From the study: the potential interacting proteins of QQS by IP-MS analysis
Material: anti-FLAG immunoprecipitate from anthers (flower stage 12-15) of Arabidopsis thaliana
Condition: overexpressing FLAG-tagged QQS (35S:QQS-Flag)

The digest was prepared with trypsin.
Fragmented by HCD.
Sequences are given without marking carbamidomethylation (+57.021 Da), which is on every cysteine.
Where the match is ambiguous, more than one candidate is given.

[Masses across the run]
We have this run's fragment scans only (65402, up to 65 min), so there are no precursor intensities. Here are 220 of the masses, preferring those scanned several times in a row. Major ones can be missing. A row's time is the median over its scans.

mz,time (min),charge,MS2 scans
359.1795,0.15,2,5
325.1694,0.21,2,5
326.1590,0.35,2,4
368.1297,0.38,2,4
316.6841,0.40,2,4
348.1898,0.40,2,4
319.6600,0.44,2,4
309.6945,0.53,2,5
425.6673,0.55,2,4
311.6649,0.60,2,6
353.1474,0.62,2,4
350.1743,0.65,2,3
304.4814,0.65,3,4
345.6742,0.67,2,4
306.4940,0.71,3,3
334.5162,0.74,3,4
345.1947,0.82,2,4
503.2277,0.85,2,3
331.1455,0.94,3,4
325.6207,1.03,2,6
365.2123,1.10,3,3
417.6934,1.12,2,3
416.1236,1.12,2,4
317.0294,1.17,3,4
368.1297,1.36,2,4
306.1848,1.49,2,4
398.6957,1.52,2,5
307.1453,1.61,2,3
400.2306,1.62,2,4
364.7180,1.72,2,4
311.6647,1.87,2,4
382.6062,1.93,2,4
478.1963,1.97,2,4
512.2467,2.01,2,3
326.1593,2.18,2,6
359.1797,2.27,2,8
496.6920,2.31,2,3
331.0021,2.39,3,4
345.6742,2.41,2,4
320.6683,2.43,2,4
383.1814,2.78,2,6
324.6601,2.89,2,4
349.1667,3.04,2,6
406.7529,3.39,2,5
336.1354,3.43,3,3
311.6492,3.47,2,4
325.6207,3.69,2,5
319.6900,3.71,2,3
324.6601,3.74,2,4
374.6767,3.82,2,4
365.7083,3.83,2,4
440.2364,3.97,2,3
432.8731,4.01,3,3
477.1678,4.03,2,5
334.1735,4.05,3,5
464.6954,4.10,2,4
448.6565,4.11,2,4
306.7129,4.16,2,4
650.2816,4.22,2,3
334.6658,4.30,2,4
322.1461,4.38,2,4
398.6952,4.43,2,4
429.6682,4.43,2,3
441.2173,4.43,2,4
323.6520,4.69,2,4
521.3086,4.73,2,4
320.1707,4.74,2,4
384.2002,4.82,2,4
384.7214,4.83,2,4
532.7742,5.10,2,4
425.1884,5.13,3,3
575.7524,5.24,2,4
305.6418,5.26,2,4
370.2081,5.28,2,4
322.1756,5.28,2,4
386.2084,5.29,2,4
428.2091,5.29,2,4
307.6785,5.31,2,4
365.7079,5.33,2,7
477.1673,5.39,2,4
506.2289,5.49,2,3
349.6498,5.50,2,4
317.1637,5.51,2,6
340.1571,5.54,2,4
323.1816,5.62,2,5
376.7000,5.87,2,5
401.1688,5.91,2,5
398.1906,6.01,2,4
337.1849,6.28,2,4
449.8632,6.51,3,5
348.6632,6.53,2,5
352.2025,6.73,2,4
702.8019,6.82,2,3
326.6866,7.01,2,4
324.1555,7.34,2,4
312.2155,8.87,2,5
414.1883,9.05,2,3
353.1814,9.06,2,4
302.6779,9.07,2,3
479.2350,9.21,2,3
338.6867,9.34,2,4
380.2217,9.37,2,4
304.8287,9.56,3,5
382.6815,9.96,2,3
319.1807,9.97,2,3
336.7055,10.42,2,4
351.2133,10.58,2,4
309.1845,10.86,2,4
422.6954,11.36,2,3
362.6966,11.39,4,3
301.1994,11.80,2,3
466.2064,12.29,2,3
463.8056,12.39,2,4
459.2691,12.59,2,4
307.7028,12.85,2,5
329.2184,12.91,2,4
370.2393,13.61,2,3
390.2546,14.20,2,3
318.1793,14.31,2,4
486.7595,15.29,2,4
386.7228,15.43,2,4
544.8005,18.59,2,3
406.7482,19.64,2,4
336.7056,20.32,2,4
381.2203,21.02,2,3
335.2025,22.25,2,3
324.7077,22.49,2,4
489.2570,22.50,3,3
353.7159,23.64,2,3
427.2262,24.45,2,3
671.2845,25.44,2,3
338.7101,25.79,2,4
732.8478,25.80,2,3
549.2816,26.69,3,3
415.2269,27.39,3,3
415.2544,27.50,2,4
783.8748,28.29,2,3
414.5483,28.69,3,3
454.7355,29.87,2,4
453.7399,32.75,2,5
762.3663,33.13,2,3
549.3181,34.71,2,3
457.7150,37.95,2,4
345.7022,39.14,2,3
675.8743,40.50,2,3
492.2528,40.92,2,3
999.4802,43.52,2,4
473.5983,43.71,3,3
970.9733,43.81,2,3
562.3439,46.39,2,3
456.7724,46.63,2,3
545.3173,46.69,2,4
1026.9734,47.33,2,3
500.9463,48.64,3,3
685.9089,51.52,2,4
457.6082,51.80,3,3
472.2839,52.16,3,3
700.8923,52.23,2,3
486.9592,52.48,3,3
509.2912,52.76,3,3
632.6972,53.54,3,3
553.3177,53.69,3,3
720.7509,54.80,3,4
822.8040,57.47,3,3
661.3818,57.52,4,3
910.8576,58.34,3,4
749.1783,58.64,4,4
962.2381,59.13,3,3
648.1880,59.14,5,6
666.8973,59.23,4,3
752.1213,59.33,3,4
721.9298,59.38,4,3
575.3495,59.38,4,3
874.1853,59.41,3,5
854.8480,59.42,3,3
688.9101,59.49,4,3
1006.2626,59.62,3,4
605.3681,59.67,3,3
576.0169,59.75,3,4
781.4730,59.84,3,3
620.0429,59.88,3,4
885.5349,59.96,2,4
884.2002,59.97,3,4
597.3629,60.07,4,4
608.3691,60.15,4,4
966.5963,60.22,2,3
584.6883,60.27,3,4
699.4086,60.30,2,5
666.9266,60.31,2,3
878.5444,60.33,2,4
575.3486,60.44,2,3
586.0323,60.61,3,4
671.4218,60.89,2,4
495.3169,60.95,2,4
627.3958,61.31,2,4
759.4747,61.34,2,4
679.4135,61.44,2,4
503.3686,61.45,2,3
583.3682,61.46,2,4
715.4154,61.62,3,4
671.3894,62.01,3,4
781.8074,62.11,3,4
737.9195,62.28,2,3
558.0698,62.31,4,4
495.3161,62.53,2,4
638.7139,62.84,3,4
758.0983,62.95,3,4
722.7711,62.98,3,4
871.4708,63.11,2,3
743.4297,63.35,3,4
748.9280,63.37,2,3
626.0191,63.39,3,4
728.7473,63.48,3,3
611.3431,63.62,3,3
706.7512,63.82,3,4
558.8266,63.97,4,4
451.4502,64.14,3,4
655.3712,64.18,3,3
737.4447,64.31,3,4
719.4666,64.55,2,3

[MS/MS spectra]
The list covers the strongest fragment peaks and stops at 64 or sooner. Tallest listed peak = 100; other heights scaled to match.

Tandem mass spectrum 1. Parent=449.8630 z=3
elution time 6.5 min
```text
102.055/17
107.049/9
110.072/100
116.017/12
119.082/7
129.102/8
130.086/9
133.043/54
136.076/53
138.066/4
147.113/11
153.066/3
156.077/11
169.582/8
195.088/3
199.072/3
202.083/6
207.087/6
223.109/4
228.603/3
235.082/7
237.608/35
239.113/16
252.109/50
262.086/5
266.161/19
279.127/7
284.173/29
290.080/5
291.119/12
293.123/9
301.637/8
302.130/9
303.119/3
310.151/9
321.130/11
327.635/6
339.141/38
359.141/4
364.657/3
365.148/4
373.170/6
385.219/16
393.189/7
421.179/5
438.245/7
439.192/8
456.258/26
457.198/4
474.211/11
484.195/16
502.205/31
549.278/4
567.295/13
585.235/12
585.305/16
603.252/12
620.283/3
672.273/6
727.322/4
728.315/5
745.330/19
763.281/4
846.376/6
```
Peptide matches:
  HNSYTCEATHK (99%)
Ions assigned:
ion	m/z
imm(E)	102.055
imm(H)	110.072
y_1-H2O+	129.102
y_1-NH3+	130.086
imm(C(cam))	133.043
imm(Y)	136.076
y_1+	147.113
internal NS	202.083
b_2-NH3+	235.082
internal TH	239.113
b_2+	252.109
internal TC	262.086
y_2-H2O+	266.161
y_2+	284.173
internal CE	290.080
b_5-H2O++	293.123
b_5++	302.130
internal ATH	310.151
b_3-H2O+	321.130
b_3+	339.141
y_6-NH3++	364.657
internal NSY	365.148
y_6++	373.170
y_3+	385.219
y_4-H2O+	438.245
internal EATH	439.192
y_4+	456.258
a_4+	474.211
b_4-H2O+	484.195
b_4+	502.205
y_5+	585.305
b_5+	603.252
y_6-H2O+	727.322
y_6+	745.330
b_6+	763.281
y_7+	846.376

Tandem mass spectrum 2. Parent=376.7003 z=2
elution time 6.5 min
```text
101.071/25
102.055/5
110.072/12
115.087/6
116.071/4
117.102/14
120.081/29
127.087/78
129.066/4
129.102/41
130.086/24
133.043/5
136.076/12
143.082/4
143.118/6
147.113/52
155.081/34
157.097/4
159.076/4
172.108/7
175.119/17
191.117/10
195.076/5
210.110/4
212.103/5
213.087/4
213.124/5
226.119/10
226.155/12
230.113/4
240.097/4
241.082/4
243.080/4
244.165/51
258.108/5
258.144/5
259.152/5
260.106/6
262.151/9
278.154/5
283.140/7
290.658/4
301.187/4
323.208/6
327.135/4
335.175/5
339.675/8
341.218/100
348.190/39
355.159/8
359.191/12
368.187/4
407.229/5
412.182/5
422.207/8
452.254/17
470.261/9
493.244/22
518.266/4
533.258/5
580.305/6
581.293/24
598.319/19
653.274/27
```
Peptide matches:
  GPQEPPK (99%)
Ions assigned:
ion	m/z
imm(Q)	101.071
imm(E)	102.055
a_2+	127.087
y_1-H2O+	129.102
y_1-NH3+	130.086
y_1+	147.113
b_2+	155.081
internal PQ	226.119
y_2-H2O+	226.155
internal QE-CO	230.113
internal QE-H2O	240.097
y_2+	244.165
internal QE	258.108
b_3+	283.140
y_5-H2O++	290.658
y_3-H2O+	323.208
y_6-NH3++	339.675
y_3+	341.218
y_6++	348.190
internal PQE	355.159
precursor-NH3++	368.187
b_4+	412.182
y_4-H2O+	452.254
y_4+	470.261
y_5-H2O+	580.305
y_5-NH3+	581.293
y_5+	598.319

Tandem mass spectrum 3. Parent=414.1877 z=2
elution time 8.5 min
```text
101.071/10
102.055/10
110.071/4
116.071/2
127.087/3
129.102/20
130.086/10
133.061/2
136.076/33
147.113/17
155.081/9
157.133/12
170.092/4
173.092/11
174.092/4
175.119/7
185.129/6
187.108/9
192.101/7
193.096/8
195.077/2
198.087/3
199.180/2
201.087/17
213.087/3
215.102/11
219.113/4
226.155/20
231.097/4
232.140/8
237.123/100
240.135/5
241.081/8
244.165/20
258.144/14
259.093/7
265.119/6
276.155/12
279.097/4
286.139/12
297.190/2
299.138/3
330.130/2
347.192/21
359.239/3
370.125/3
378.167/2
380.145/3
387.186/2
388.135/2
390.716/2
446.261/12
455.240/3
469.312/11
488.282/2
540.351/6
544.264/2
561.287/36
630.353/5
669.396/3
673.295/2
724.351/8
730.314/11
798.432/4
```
Peptide matches:
  PGYYDGR (30%)
Ions assigned:
ion	m/z
a_2+	127.087
imm(Y)	136.076
b_2+	155.081
y_1+	175.119
y_2+	232.140
y_5+	673.295
y_6+	730.314

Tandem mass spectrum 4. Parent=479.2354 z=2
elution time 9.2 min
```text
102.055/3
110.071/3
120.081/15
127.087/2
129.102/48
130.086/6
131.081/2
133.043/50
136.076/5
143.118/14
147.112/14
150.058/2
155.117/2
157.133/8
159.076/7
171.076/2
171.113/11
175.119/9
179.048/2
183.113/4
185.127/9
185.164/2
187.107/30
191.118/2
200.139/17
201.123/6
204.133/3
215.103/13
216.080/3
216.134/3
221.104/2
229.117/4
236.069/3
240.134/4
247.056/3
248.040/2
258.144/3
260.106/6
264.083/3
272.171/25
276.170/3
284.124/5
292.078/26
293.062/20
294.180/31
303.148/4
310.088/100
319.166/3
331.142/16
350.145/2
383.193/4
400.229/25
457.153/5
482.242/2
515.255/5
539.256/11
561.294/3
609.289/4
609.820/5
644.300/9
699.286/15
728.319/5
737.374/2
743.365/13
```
Peptide matches:
  DVVEDPQR (98%)
Ions assigned:
ion	m/z
imm(E)	102.055
y_1+	175.119
a_2+	187.107
b_2+	215.103
y_3+	400.229
y_4+	515.255
y_5+	644.300
y_6+	743.365

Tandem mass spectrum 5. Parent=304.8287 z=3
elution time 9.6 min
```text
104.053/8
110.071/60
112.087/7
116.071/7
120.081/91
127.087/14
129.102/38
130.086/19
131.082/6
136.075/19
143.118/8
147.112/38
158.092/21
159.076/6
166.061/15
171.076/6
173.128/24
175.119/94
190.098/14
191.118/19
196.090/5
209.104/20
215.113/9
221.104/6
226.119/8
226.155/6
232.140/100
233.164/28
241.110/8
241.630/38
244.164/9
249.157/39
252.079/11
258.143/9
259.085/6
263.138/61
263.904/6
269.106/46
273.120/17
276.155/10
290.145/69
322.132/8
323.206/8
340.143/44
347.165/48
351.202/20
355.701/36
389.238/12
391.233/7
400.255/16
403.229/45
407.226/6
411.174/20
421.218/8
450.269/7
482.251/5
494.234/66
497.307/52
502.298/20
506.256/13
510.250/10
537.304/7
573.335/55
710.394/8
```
Peptide matches:
  AMHAVIDR (99%)
Ions assigned:
ion	m/z
imm(M)	104.053
imm(H)	110.071
imm(R-NH3)	112.087
y_1-NH3+	158.092
y_1+	175.119
y_2-NH3+	273.120
y_2+	290.145
b_3-H2O+	322.132
b_3+	340.143
y_6++	355.701
y_3+	403.229
y_7++	421.218
a_5+	482.251
y_4+	502.298
b_5+	510.250
y_5+	573.335
y_6+	710.394

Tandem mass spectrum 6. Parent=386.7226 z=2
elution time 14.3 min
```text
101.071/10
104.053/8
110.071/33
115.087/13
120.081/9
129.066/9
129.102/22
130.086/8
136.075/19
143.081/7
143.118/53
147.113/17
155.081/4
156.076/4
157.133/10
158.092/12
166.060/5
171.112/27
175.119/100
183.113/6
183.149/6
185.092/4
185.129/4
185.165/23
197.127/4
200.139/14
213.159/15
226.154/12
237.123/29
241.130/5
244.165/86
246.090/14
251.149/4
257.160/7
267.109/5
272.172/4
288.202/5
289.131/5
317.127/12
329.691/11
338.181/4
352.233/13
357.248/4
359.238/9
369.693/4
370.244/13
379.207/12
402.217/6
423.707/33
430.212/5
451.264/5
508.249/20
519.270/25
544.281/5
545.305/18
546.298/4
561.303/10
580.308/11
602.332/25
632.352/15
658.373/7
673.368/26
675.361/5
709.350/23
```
Peptide matches:
  VAGGMIPK (99%)
Ions assigned:
ion	m/z
imm(M)	104.053
y_1-H2O+	129.102
y_1-NH3+	130.086
a_2+	143.118
y_1+	147.113
b_2+	171.112
a_3+	200.139
y_2-H2O+	226.154
y_2+	244.165
internal GGM	246.090
internal AGGM	317.127
y_3+	357.248
y_5+	545.305
y_6+	602.332
y_7+	673.368

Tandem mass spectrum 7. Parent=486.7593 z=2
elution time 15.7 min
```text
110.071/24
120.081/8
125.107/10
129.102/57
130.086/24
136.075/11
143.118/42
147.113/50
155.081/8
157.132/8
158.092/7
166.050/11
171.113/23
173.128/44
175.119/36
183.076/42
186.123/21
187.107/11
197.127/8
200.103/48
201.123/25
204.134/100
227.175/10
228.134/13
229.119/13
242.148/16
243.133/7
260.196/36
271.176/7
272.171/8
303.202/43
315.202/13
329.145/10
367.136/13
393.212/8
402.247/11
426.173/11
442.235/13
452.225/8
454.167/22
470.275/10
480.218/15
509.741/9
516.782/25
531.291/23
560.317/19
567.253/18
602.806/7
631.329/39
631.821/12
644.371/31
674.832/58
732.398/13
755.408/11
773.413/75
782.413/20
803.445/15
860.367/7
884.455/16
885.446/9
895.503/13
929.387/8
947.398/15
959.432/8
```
Peptide matches:
  AQELENLR (99%)
Ions assigned:
ion	m/z
y_1-NH3+	158.092
y_1+	175.119
b_2-NH3+	183.076
b_2+	200.103
y_2-NH3+	271.176
b_3+	329.145
y_3+	402.247
y_4+	531.291
y_5+	644.371
y_6-H2O+	755.408
y_6+	773.413

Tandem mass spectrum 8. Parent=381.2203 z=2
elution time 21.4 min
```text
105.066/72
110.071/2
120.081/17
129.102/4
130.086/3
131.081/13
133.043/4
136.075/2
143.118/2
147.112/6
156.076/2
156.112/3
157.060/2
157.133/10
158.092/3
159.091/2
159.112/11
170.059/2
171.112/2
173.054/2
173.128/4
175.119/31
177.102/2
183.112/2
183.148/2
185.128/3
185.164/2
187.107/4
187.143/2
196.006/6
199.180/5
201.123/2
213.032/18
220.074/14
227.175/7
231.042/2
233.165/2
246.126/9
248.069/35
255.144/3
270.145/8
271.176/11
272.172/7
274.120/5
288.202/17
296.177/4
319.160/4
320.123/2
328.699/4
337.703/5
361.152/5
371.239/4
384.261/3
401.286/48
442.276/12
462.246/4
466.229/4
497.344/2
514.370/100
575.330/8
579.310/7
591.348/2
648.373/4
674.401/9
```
Peptide matches:
  MAASILR (70%)
  MAASLLR (10%)
Ions assigned under the best match:
ion	m/z
y_1-NH3+	158.092
y_1+	175.119
a_3+	246.126
y_2-NH3+	271.176
b_3+	274.120
y_2+	288.202
b_4+	361.152
y_3-NH3+	384.261
y_3+	401.286

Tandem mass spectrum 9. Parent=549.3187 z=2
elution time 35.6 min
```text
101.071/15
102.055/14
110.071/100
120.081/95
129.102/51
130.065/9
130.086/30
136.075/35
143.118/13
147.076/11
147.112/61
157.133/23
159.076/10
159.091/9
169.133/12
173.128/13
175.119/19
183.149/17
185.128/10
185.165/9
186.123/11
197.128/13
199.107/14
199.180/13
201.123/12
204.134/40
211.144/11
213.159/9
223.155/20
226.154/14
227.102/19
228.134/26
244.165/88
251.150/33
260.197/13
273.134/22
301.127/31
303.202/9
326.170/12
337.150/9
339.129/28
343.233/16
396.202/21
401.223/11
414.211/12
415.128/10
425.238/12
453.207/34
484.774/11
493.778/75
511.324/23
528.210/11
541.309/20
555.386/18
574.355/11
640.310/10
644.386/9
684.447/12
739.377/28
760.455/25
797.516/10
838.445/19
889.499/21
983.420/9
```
Peptide matches:
  HYLPIDVIK (99%)
Ions assigned:
ion	m/z
imm(H)	110.071
y_1-H2O+	129.102
y_1-NH3+	130.086
imm(Y)	136.075
y_1+	147.112
y_2+	260.197
a_2+	273.134
b_2+	301.127
internal PID	326.170
b_3-H2O+	396.202
b_3+	414.211
internal PIDV	425.238
b_6+	739.377
y_7+	797.516
b_7+	838.445

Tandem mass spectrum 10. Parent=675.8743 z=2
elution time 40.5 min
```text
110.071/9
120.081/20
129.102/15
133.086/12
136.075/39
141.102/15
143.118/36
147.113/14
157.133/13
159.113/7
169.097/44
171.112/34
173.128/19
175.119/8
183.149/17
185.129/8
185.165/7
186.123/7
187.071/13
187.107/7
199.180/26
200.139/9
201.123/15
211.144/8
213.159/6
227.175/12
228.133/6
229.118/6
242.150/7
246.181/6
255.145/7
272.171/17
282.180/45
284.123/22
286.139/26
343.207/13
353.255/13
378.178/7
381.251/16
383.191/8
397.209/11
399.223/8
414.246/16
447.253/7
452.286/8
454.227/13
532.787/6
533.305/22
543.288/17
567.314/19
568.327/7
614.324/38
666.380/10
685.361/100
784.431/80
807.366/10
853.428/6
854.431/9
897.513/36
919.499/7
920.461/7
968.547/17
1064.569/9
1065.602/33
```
Peptide matches:
  GLDPALVAAEAAPR (99%)
Ions assigned:
ion	m/z
internal PA-CO	141.102
a_2+	143.118
internal AL-CO	157.133
internal PA	169.097
b_2+	171.112
y_1+	175.119
internal AL	185.129
internal LV-CO	185.165
internal LD-CO	201.123
internal LV	213.159
internal LD	229.118
internal VAA	242.150
y_2-NH3+	255.145
y_2+	272.171
internal PAL	282.180
internal DPA	284.123
b_3+	286.139
y_3+	343.207
internal PALV	381.251
b_4+	383.191
internal LDPA	397.209
y_4+	414.246
internal PALVA	452.286
b_5+	454.227
y_11++	533.305
y_5+	543.288
b_6+	567.314
y_6+	614.324
b_7+	666.380
y_7+	685.361
y_8+	784.431
y_9+	897.513
y_10+	968.547
y_11+	1065.602

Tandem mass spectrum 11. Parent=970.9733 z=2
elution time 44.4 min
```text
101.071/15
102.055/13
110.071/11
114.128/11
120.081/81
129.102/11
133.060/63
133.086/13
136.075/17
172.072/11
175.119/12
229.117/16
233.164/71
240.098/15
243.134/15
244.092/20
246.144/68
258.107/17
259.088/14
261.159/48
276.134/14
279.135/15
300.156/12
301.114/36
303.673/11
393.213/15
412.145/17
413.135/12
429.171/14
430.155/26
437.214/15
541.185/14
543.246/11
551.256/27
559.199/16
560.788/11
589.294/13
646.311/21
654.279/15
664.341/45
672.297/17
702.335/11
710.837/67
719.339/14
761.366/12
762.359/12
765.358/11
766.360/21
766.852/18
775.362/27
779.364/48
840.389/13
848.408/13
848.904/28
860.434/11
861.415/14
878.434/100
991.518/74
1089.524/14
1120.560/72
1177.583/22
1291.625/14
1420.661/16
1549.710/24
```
Peptide matches:
  LGEHNIDVLEGNEQFIN (99%)
Ions assigned:
ion	m/z
imm(Q)	101.071
imm(E)	102.055
imm(H)	110.071
imm(F)	120.081
y_1+	133.060
internal GN	172.072
y_2-NH3+	229.117
internal FI-CO	233.164
internal EQ-H2O	240.098
internal LE	243.134
internal NE	244.092
y_2+	246.144
internal EQ	258.107
internal FI	261.159
internal QF	276.134
b_3+	300.156
internal EGN	301.114
y_3+	393.213
internal GNEQ	429.171
internal EGNE	430.155
b_4+	437.214
b_5+	551.256
b_10++	560.788
b_11++	589.294
b_12++	646.311
b_6+	664.341
b_13++	710.837
b_14-NH3++	766.360
b_7+	779.364
b_15++	848.408
b_8-NH3+	861.415
b_8+	878.434
b_9+	991.518
b_10+	1120.560
b_11+	1177.583
b_12+	1291.625
b_13+	1420.661

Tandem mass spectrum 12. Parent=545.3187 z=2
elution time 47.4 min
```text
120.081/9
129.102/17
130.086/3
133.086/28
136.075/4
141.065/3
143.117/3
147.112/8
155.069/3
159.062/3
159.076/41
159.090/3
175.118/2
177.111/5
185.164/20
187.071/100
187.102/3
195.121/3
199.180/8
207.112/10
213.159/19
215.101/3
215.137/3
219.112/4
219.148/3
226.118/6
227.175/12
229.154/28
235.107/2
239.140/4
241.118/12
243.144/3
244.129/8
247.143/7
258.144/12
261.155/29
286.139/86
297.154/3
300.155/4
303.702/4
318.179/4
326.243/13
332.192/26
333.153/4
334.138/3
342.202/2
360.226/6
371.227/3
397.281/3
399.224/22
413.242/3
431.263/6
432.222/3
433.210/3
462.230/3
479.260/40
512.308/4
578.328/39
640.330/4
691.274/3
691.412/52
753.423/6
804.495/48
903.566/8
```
Peptide matches:
  DAVLLVFANK (99%)
Ions assigned:
ion	m/z
imm(F)	120.081
y_1-H2O+	129.102
y_1-NH3+	130.086
y_1+	147.112
a_2+	159.076
internal VL-CO	185.164
b_2+	187.071
internal LL-CO	199.180
internal VL	213.159
internal FA	219.112
internal VF-CO	219.148
internal LL	227.175
y_2-H2O+	243.144
y_2-NH3+	244.129
internal VF	247.143
a_3+	258.144
y_2+	261.155
b_3+	286.139
internal VFA	318.179
internal VLL	326.243
y_3+	332.192
internal FAN	333.153
internal LVF	360.226
a_4+	371.227
internal AVLL	397.281
b_4+	399.224
internal LVFA	431.263
internal VFAN	432.222
y_4-NH3+	462.230
y_4+	479.260
b_5+	512.308
y_5+	578.328
y_6+	691.412
y_7+	804.495
y_8+	903.566

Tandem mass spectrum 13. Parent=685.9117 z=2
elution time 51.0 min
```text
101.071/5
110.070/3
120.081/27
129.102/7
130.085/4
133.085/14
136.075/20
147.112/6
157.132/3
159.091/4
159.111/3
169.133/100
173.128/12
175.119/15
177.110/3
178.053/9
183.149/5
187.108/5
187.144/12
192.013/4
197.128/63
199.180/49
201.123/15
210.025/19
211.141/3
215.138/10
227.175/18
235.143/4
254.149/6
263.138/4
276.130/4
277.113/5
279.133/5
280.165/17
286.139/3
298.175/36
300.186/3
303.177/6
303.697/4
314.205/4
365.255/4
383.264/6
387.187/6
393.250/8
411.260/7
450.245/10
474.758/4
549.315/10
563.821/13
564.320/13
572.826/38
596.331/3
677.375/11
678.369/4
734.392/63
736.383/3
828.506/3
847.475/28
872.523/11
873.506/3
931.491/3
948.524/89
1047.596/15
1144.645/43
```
Peptide matches:
  LIPVTLGQVFQR (99%)
Ions assigned:
ion	m/z
imm(Q)	101.071
imm(F)	120.081
internal PV-CO	169.133
internal VT-CO	173.128
y_1+	175.119
internal IP-CO	183.149
internal TL-CO	187.144
internal PV	197.128
a_2+	199.180
internal VT	201.123
internal IP	211.141
internal TL	215.138
b_2+	227.175
internal PVT-H2O	280.165
internal PVT	298.175
y_2+	303.177
internal VTL	314.205
internal IPVT	411.260
y_3+	450.245
y_4+	549.315
y_10-H2O++	563.821
y_10-H2O++ M+1	564.320
y_10++	572.826
y_5+	677.375
y_6+	734.392
y_7+	847.475
y_8-NH3+	931.491
y_8+	948.524
y_9+	1047.596
y_10+	1144.645

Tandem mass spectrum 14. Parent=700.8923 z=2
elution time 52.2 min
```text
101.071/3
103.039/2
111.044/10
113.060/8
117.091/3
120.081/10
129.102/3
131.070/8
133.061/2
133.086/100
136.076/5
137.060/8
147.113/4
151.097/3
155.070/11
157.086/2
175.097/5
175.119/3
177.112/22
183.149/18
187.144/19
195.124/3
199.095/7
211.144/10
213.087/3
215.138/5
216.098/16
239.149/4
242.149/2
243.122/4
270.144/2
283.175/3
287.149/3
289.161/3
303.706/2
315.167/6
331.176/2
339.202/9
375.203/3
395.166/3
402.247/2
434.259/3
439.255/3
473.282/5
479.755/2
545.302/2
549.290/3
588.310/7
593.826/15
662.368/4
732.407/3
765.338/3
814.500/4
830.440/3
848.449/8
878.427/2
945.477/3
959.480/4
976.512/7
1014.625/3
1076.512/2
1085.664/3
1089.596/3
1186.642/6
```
Peptide matches:
  TLPIQWIDSSLK (99%)
Ions assigned:
ion	m/z
imm(Q)	101.071
y_1-H2O+	129.102
y_1+	147.113
a_2+	187.144
b_2+	215.138
internal PIQ	339.202
y_4+	434.259
y_8-H2O++	479.755
y_9++	545.302
y_5+	549.290
y_10++	593.826
y_6+	662.368
y_7-H2O+	830.440
y_7+	848.449
y_8-NH3+	959.480
y_8+	976.512
y_9+	1089.596
y_10+	1186.642

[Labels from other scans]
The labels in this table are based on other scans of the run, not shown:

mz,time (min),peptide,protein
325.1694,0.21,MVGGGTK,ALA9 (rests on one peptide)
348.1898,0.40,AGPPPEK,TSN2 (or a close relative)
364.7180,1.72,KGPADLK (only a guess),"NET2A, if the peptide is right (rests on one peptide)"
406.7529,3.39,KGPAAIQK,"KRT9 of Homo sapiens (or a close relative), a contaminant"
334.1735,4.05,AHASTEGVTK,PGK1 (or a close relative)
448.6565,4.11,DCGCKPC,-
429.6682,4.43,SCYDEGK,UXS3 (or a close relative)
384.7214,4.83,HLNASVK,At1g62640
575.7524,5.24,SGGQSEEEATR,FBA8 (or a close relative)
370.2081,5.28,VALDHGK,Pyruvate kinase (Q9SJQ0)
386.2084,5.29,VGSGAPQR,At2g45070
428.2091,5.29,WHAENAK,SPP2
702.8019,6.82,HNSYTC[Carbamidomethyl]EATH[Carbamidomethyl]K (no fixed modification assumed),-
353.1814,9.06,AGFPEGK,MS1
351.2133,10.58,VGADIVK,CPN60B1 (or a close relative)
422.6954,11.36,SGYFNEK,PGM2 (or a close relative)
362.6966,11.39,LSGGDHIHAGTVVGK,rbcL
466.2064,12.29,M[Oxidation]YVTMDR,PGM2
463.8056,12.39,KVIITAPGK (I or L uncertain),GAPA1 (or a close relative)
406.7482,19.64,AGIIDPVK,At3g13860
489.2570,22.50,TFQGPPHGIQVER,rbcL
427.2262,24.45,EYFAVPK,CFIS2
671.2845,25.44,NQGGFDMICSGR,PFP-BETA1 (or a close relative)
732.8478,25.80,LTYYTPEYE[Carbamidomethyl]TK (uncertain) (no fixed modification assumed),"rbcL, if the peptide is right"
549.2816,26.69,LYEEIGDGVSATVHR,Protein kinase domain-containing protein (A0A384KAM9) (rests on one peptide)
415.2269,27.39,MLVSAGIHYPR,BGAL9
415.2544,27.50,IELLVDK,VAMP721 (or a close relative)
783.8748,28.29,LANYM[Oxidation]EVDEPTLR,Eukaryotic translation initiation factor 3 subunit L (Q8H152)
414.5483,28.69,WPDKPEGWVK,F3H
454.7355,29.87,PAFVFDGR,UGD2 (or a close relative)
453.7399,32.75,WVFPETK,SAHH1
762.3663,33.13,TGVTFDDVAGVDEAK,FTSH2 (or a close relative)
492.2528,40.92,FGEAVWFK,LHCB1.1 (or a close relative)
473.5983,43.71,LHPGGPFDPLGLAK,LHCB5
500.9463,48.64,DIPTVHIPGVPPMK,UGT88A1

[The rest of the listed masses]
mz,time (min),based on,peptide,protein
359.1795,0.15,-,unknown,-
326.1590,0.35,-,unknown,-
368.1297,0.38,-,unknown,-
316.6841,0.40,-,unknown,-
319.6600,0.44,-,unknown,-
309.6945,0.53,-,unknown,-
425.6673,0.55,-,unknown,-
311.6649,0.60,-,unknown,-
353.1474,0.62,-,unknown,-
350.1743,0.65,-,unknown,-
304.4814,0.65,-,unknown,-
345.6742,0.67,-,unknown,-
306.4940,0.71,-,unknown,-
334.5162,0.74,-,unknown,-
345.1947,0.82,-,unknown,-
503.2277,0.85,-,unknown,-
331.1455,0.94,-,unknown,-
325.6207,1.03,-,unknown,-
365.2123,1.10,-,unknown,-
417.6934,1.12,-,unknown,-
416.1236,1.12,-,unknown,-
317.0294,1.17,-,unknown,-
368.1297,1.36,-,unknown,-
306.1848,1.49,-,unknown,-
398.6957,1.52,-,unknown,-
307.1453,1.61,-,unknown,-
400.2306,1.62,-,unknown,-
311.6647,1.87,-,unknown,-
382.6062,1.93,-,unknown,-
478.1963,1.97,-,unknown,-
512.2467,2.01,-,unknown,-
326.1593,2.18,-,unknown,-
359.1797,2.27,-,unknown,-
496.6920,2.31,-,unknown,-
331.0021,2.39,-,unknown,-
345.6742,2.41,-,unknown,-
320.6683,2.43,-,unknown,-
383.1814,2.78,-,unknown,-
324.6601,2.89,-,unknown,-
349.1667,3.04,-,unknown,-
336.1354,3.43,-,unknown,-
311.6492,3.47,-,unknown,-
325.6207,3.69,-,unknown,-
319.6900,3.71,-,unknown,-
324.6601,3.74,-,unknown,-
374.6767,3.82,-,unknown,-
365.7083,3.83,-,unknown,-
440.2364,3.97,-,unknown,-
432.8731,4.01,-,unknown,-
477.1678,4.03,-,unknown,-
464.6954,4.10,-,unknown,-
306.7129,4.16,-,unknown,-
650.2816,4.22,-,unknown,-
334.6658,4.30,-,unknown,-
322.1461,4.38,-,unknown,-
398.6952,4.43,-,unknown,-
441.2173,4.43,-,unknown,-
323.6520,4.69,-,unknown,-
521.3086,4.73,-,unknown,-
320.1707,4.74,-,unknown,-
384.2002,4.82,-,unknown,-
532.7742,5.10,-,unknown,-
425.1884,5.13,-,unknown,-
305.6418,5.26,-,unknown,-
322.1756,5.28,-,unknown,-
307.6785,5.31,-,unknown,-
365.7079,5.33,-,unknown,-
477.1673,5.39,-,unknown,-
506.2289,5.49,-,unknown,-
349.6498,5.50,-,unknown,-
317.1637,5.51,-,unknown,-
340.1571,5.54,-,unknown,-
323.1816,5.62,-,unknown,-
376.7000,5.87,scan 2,GPQEPPK,PSAH1 (or a close relative)
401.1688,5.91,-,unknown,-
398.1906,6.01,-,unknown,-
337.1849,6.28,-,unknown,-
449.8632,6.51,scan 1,HNSYTCEATHK,-
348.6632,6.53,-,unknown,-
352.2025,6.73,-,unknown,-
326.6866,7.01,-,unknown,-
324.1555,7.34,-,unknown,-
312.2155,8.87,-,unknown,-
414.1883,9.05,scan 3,PGYYDGR (only a guess),"RBCS-2B (or a close relative), if the peptide is right"
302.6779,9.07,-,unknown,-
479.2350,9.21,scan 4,DVVEDPQR,At4g26910 (or a close relative)
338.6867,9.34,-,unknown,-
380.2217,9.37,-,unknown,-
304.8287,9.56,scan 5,AMHAVIDR,rbcL
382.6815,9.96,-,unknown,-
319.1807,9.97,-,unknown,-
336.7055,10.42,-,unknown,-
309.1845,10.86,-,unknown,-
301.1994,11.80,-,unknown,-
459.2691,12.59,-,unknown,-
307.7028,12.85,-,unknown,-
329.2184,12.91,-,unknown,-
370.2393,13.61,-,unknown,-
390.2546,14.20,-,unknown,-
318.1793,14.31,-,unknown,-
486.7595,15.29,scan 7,AQELENLR,TPR3 (A0A178WLS7)
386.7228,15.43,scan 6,VAGGMIPK,NAGK
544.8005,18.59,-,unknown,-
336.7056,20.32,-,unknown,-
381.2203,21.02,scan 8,MAASILR (uncertain),"UBA2 (or a close relative), if the peptide is right"
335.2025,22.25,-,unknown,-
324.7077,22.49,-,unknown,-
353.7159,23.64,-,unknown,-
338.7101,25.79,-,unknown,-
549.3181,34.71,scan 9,HYLPIDVIK,HEXO1
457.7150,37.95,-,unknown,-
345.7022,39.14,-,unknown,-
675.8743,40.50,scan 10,GLDPALVAAEAAPR,PPME1 (or a close relative)
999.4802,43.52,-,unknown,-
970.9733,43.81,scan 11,LGEHNIDVLEGNEQFIN,"Trypsin (P00761) of Sus scrofa, a contaminant"
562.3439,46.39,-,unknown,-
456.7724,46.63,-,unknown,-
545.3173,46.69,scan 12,DAVLLVFANK,ARF1 (or a close relative)
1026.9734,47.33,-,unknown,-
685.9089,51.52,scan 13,LIPVTLGQVFQR,PAP6
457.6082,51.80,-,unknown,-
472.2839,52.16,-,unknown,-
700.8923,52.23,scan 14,TLPIQWIDSSLK,RmlD-like substrate binding domain-containing protein (A0A5S9XNN3)
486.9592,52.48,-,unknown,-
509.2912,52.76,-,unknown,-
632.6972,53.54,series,"probably a PEG-type polymer or detergent, one of a series with steps of C2H4O",-
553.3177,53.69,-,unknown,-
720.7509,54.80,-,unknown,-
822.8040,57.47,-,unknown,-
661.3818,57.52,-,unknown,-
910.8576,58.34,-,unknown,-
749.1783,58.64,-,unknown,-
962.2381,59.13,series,"probably a PEG-type polymer or detergent, one of a series with steps of C2H4O",-
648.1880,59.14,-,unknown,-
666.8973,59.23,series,"probably a PEG-type polymer or detergent, one of a series with steps of C2H4O",-
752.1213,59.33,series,"probably a PEG-type polymer or detergent, one of a series with steps of C2H4O",-
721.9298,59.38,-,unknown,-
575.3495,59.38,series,"probably a PEG-type polymer or detergent, one of a series with steps of C2H4O",-
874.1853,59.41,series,"probably a PEG-type polymer or detergent, one of a series with steps of C2H4O",-
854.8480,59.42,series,"probably a PEG-type polymer or detergent, one of a series with steps of C2H4O",-
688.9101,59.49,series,"probably a PEG-type polymer or detergent, one of a series with steps of C2H4O",-
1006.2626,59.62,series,"probably a PEG-type polymer or detergent, one of a series with steps of C2H4O",-
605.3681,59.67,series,"probably a PEG-type polymer or detergent, one of a series with steps of C2H4O",-
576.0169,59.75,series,"probably a PEG-type polymer or detergent, one of a series with steps of C2H4O",-
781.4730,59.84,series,"probably a PEG-type polymer or detergent, one of a series with steps of C2H4O",-
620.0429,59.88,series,"probably a PEG-type polymer or detergent, one of a series with steps of C2H4O",-
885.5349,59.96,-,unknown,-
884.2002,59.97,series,"probably a PEG-type polymer or detergent, one of a series with steps of C2H4O",-
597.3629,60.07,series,"probably a PEG-type polymer or detergent, one of a series with steps of C2H4O",-
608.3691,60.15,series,"probably a PEG-type polymer or detergent, one of a series with steps of C2H4O",-
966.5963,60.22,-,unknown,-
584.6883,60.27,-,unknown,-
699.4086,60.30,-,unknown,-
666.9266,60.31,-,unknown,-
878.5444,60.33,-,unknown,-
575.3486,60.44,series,"probably a PEG-type polymer or detergent, one of a series with steps of C2H4O",-
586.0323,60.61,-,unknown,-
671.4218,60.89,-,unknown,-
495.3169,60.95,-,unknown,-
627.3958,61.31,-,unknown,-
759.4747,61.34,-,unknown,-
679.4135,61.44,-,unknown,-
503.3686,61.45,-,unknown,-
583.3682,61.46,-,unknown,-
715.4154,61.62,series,"probably a PEG-type polymer or detergent, one of a series with steps of C2H4O",-
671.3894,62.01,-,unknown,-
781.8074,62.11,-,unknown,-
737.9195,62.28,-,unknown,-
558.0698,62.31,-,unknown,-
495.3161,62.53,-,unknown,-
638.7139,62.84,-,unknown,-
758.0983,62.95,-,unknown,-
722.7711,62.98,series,"probably a PEG-type polymer or detergent, one of a series with steps of C2H4O",-
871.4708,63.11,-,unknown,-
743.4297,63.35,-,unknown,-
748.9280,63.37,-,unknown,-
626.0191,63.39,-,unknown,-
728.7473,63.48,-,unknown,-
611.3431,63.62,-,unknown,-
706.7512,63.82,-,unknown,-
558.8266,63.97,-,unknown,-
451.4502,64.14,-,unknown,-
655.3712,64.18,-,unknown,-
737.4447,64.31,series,"probably a PEG-type polymer or detergent, one of a series with steps of C2H4O",-
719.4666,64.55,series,"probably a PEG-type polymer or detergent, one of a series with steps of C2H4O",-

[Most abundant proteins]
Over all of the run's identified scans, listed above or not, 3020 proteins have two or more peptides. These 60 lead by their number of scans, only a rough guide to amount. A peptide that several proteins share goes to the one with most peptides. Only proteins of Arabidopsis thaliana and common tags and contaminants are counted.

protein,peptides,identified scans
"Ribulose bisphosphate carboxylase large chain (rbcL, O03042)",78,196
"Elongation factor 1-alpha 1 (A1, P0DH99)",56,134
"Ribulose bisphosphate carboxylase/oxygenase activase, chloroplastic (RCA, P10896)",60,126
"Tubulin beta-3 chain (TUBB3, Q9ASR0)",56,117
"Lipoxygenase 2, chloroplastic (LOX2, P38418)",75,112
"S-adenosylmethionine synthase 3 (METK3, Q9SJL8)",52,104
"5-methyltetrahydropteroyltriglutamate--homocysteine methyltransferase 1 (MS1, O50008)",51,93
"Keratin, type II cytoskeletal 1 (KRT1, P04264, Homo sapiens), a common contaminant",52,89
"Probable 2,3-bisphosphoglycerate-independent phosphoglycerate mutase 2 (PGM2, Q9M9K1)",46,88
"Elongation factor 2 (LOS1, Q9ASR1)",53,87
"Trifunctional UDP-glucose 4,6-dehydratase/UDP-4-keto-6-deoxy-D-glucose 3,5-epimerase/UDP-4-keto-L-rhamnose-reductase RHM1 (RHM1, Q9SYM5)",54,86
"Clathrin heavy chain 2 (CHC2, Q0WLB5)",63,85
"Heat shock 70 kDa protein 1 (HSP70-1, P22953)",42,85
"Nitrilase 1 (NIT1, P32961)",42,84
"Tubulin alpha-2 chain (TUBA2, B9DGT7)",51,81
"Glyceraldehyde-3-phosphate dehydrogenase GAPC1, cytosolic (GAPC1, P25858)",33,80
"Acetyl-CoA carboxylase 1 (ACC1, Q38970)",64,77
"Catalase-3 (CAT3, Q42547)",45,77
"Heat shock protein 90-3 (HSP90-3, P51818)",43,76
"Keratin, type I cytoskeletal 10 (KRT10, P13645, Homo sapiens), a common contaminant",42,75
"Keratin, type II cytoskeletal 2 epidermal (KRT2, P35908, Homo sapiens), a common contaminant",44,73
"Glyceraldehyde-3-phosphate dehydrogenase GAPA1, chloroplastic (GAPA1, P25856)",36,72
"Keratin, type I cytoskeletal 9 (KRT9, P35527, Homo sapiens), a common contaminant",35,70
"Adenosine kinase 1 (ADK1, Q9SF85)",35,69
"Actin-7 (ACT7, P53492)",31,66
"Glycine dehydrogenase (decarboxylating) 1, mitochondrial (GLDP1, Q94B78)",49,65
"Phosphoserine aminotransferase 1, chloroplastic (PSAT1, Q96255)",36,63
"UDP-glucose:glycoprotein glucosyltransferase (UGGT, Q0WL80)",50,59
"Sucrose synthase 1 (SUS1, P49040)",38,59
"Phosphoglycerate kinase 1, chloroplastic (PGK1, Q9LD57)",31,59
"Trypsin (P00761, Sus scrofa), a common contaminant",17,59
"Coatomer subunit alpha-1 (At1g62020, Q94A40)",45,58
"Myrosinase 2 (TGG2, Q9C5C2)",34,58
"26S proteasome non-ATPase regulatory subunit 2 homolog A (RPN1A, Q9SIV2)",45,57
"Coatomer subunit gamma (At4g34450, Q0WW26)",42,55
"Chaperone protein ClpC1, chloroplastic (CLPC1, Q9FI56)",38,54
"Fructose-bisphosphate aldolase 8, cytosolic (FBA8, Q9LF98)",35,54
"Catalase-2 (CAT2, P25819)",28,52
"Coatomer subunit beta-1 (At4g31480, Q9SV21)",38,50
"hypothetical protein (AT9943_LOCUS19623, A0A7G2FBV7)",34,49
"Chlorophyll a-b binding protein CP26, chloroplastic (LHCB5, Q9XF89)",25,49
"Eukaryotic initiation factor 4A-2 (TIF4A-2, P41377)",24,49
"Transketolase-1, chloroplastic (TKL-1, Q8RWV0)",37,48
"Ribulose bisphosphate carboxylase small subunit 2B, chloroplastic (RBCS-2B, P10797) (or a close relative)",23,46
"Tripeptidyl-peptidase 2 (TPP2, F4JVN6)",35,45
"Leucine--tRNA ligase, cytoplasmic (At1g09620, F4I116)",34,45
"V-type proton ATPase catalytic subunit A (VHA-A, O23654)",34,45
"ATP synthase subunit beta, chloroplastic (atpB, P19366)",28,45
"L-ascorbate peroxidase 1, cytosolic (APX1, Q05431)",27,45
"ATP synthase subunit alpha, chloroplastic (atpA, P56757)",28,44
"E3 ubiquitin-protein ligase UPL2 (UPL2, Q8H0T4)",39,43
"Alpha-amylase 3, chloroplastic (AMY3, Q94A41)",31,43
"UDP-glucose 6-dehydrogenase 2 (UGD2, Q9LIA8)",27,43
"T-complex protein 1 subunit delta (CCT4, Q9LV21)",26,43
"Elongation factor Tu, chloroplastic (TUFA, P17745)",27,42
"Probable elongation factor 1-gamma 2 (At1g57720, Q9FVT2)",27,42
"Long chain acyl-CoA synthetase 1 (LACS1, O22898)",26,42
"Glyceraldehyde-3-phosphate dehydrogenase GAPB, chloroplastic (GAPB, P25857)",22,42
"3-ketoacyl-CoA thiolase 5, peroxisomal (KAT5, Q570C8)",25,41
"Probable voltage-gated potassium channel subunit beta (KAB1, O23016)",23,41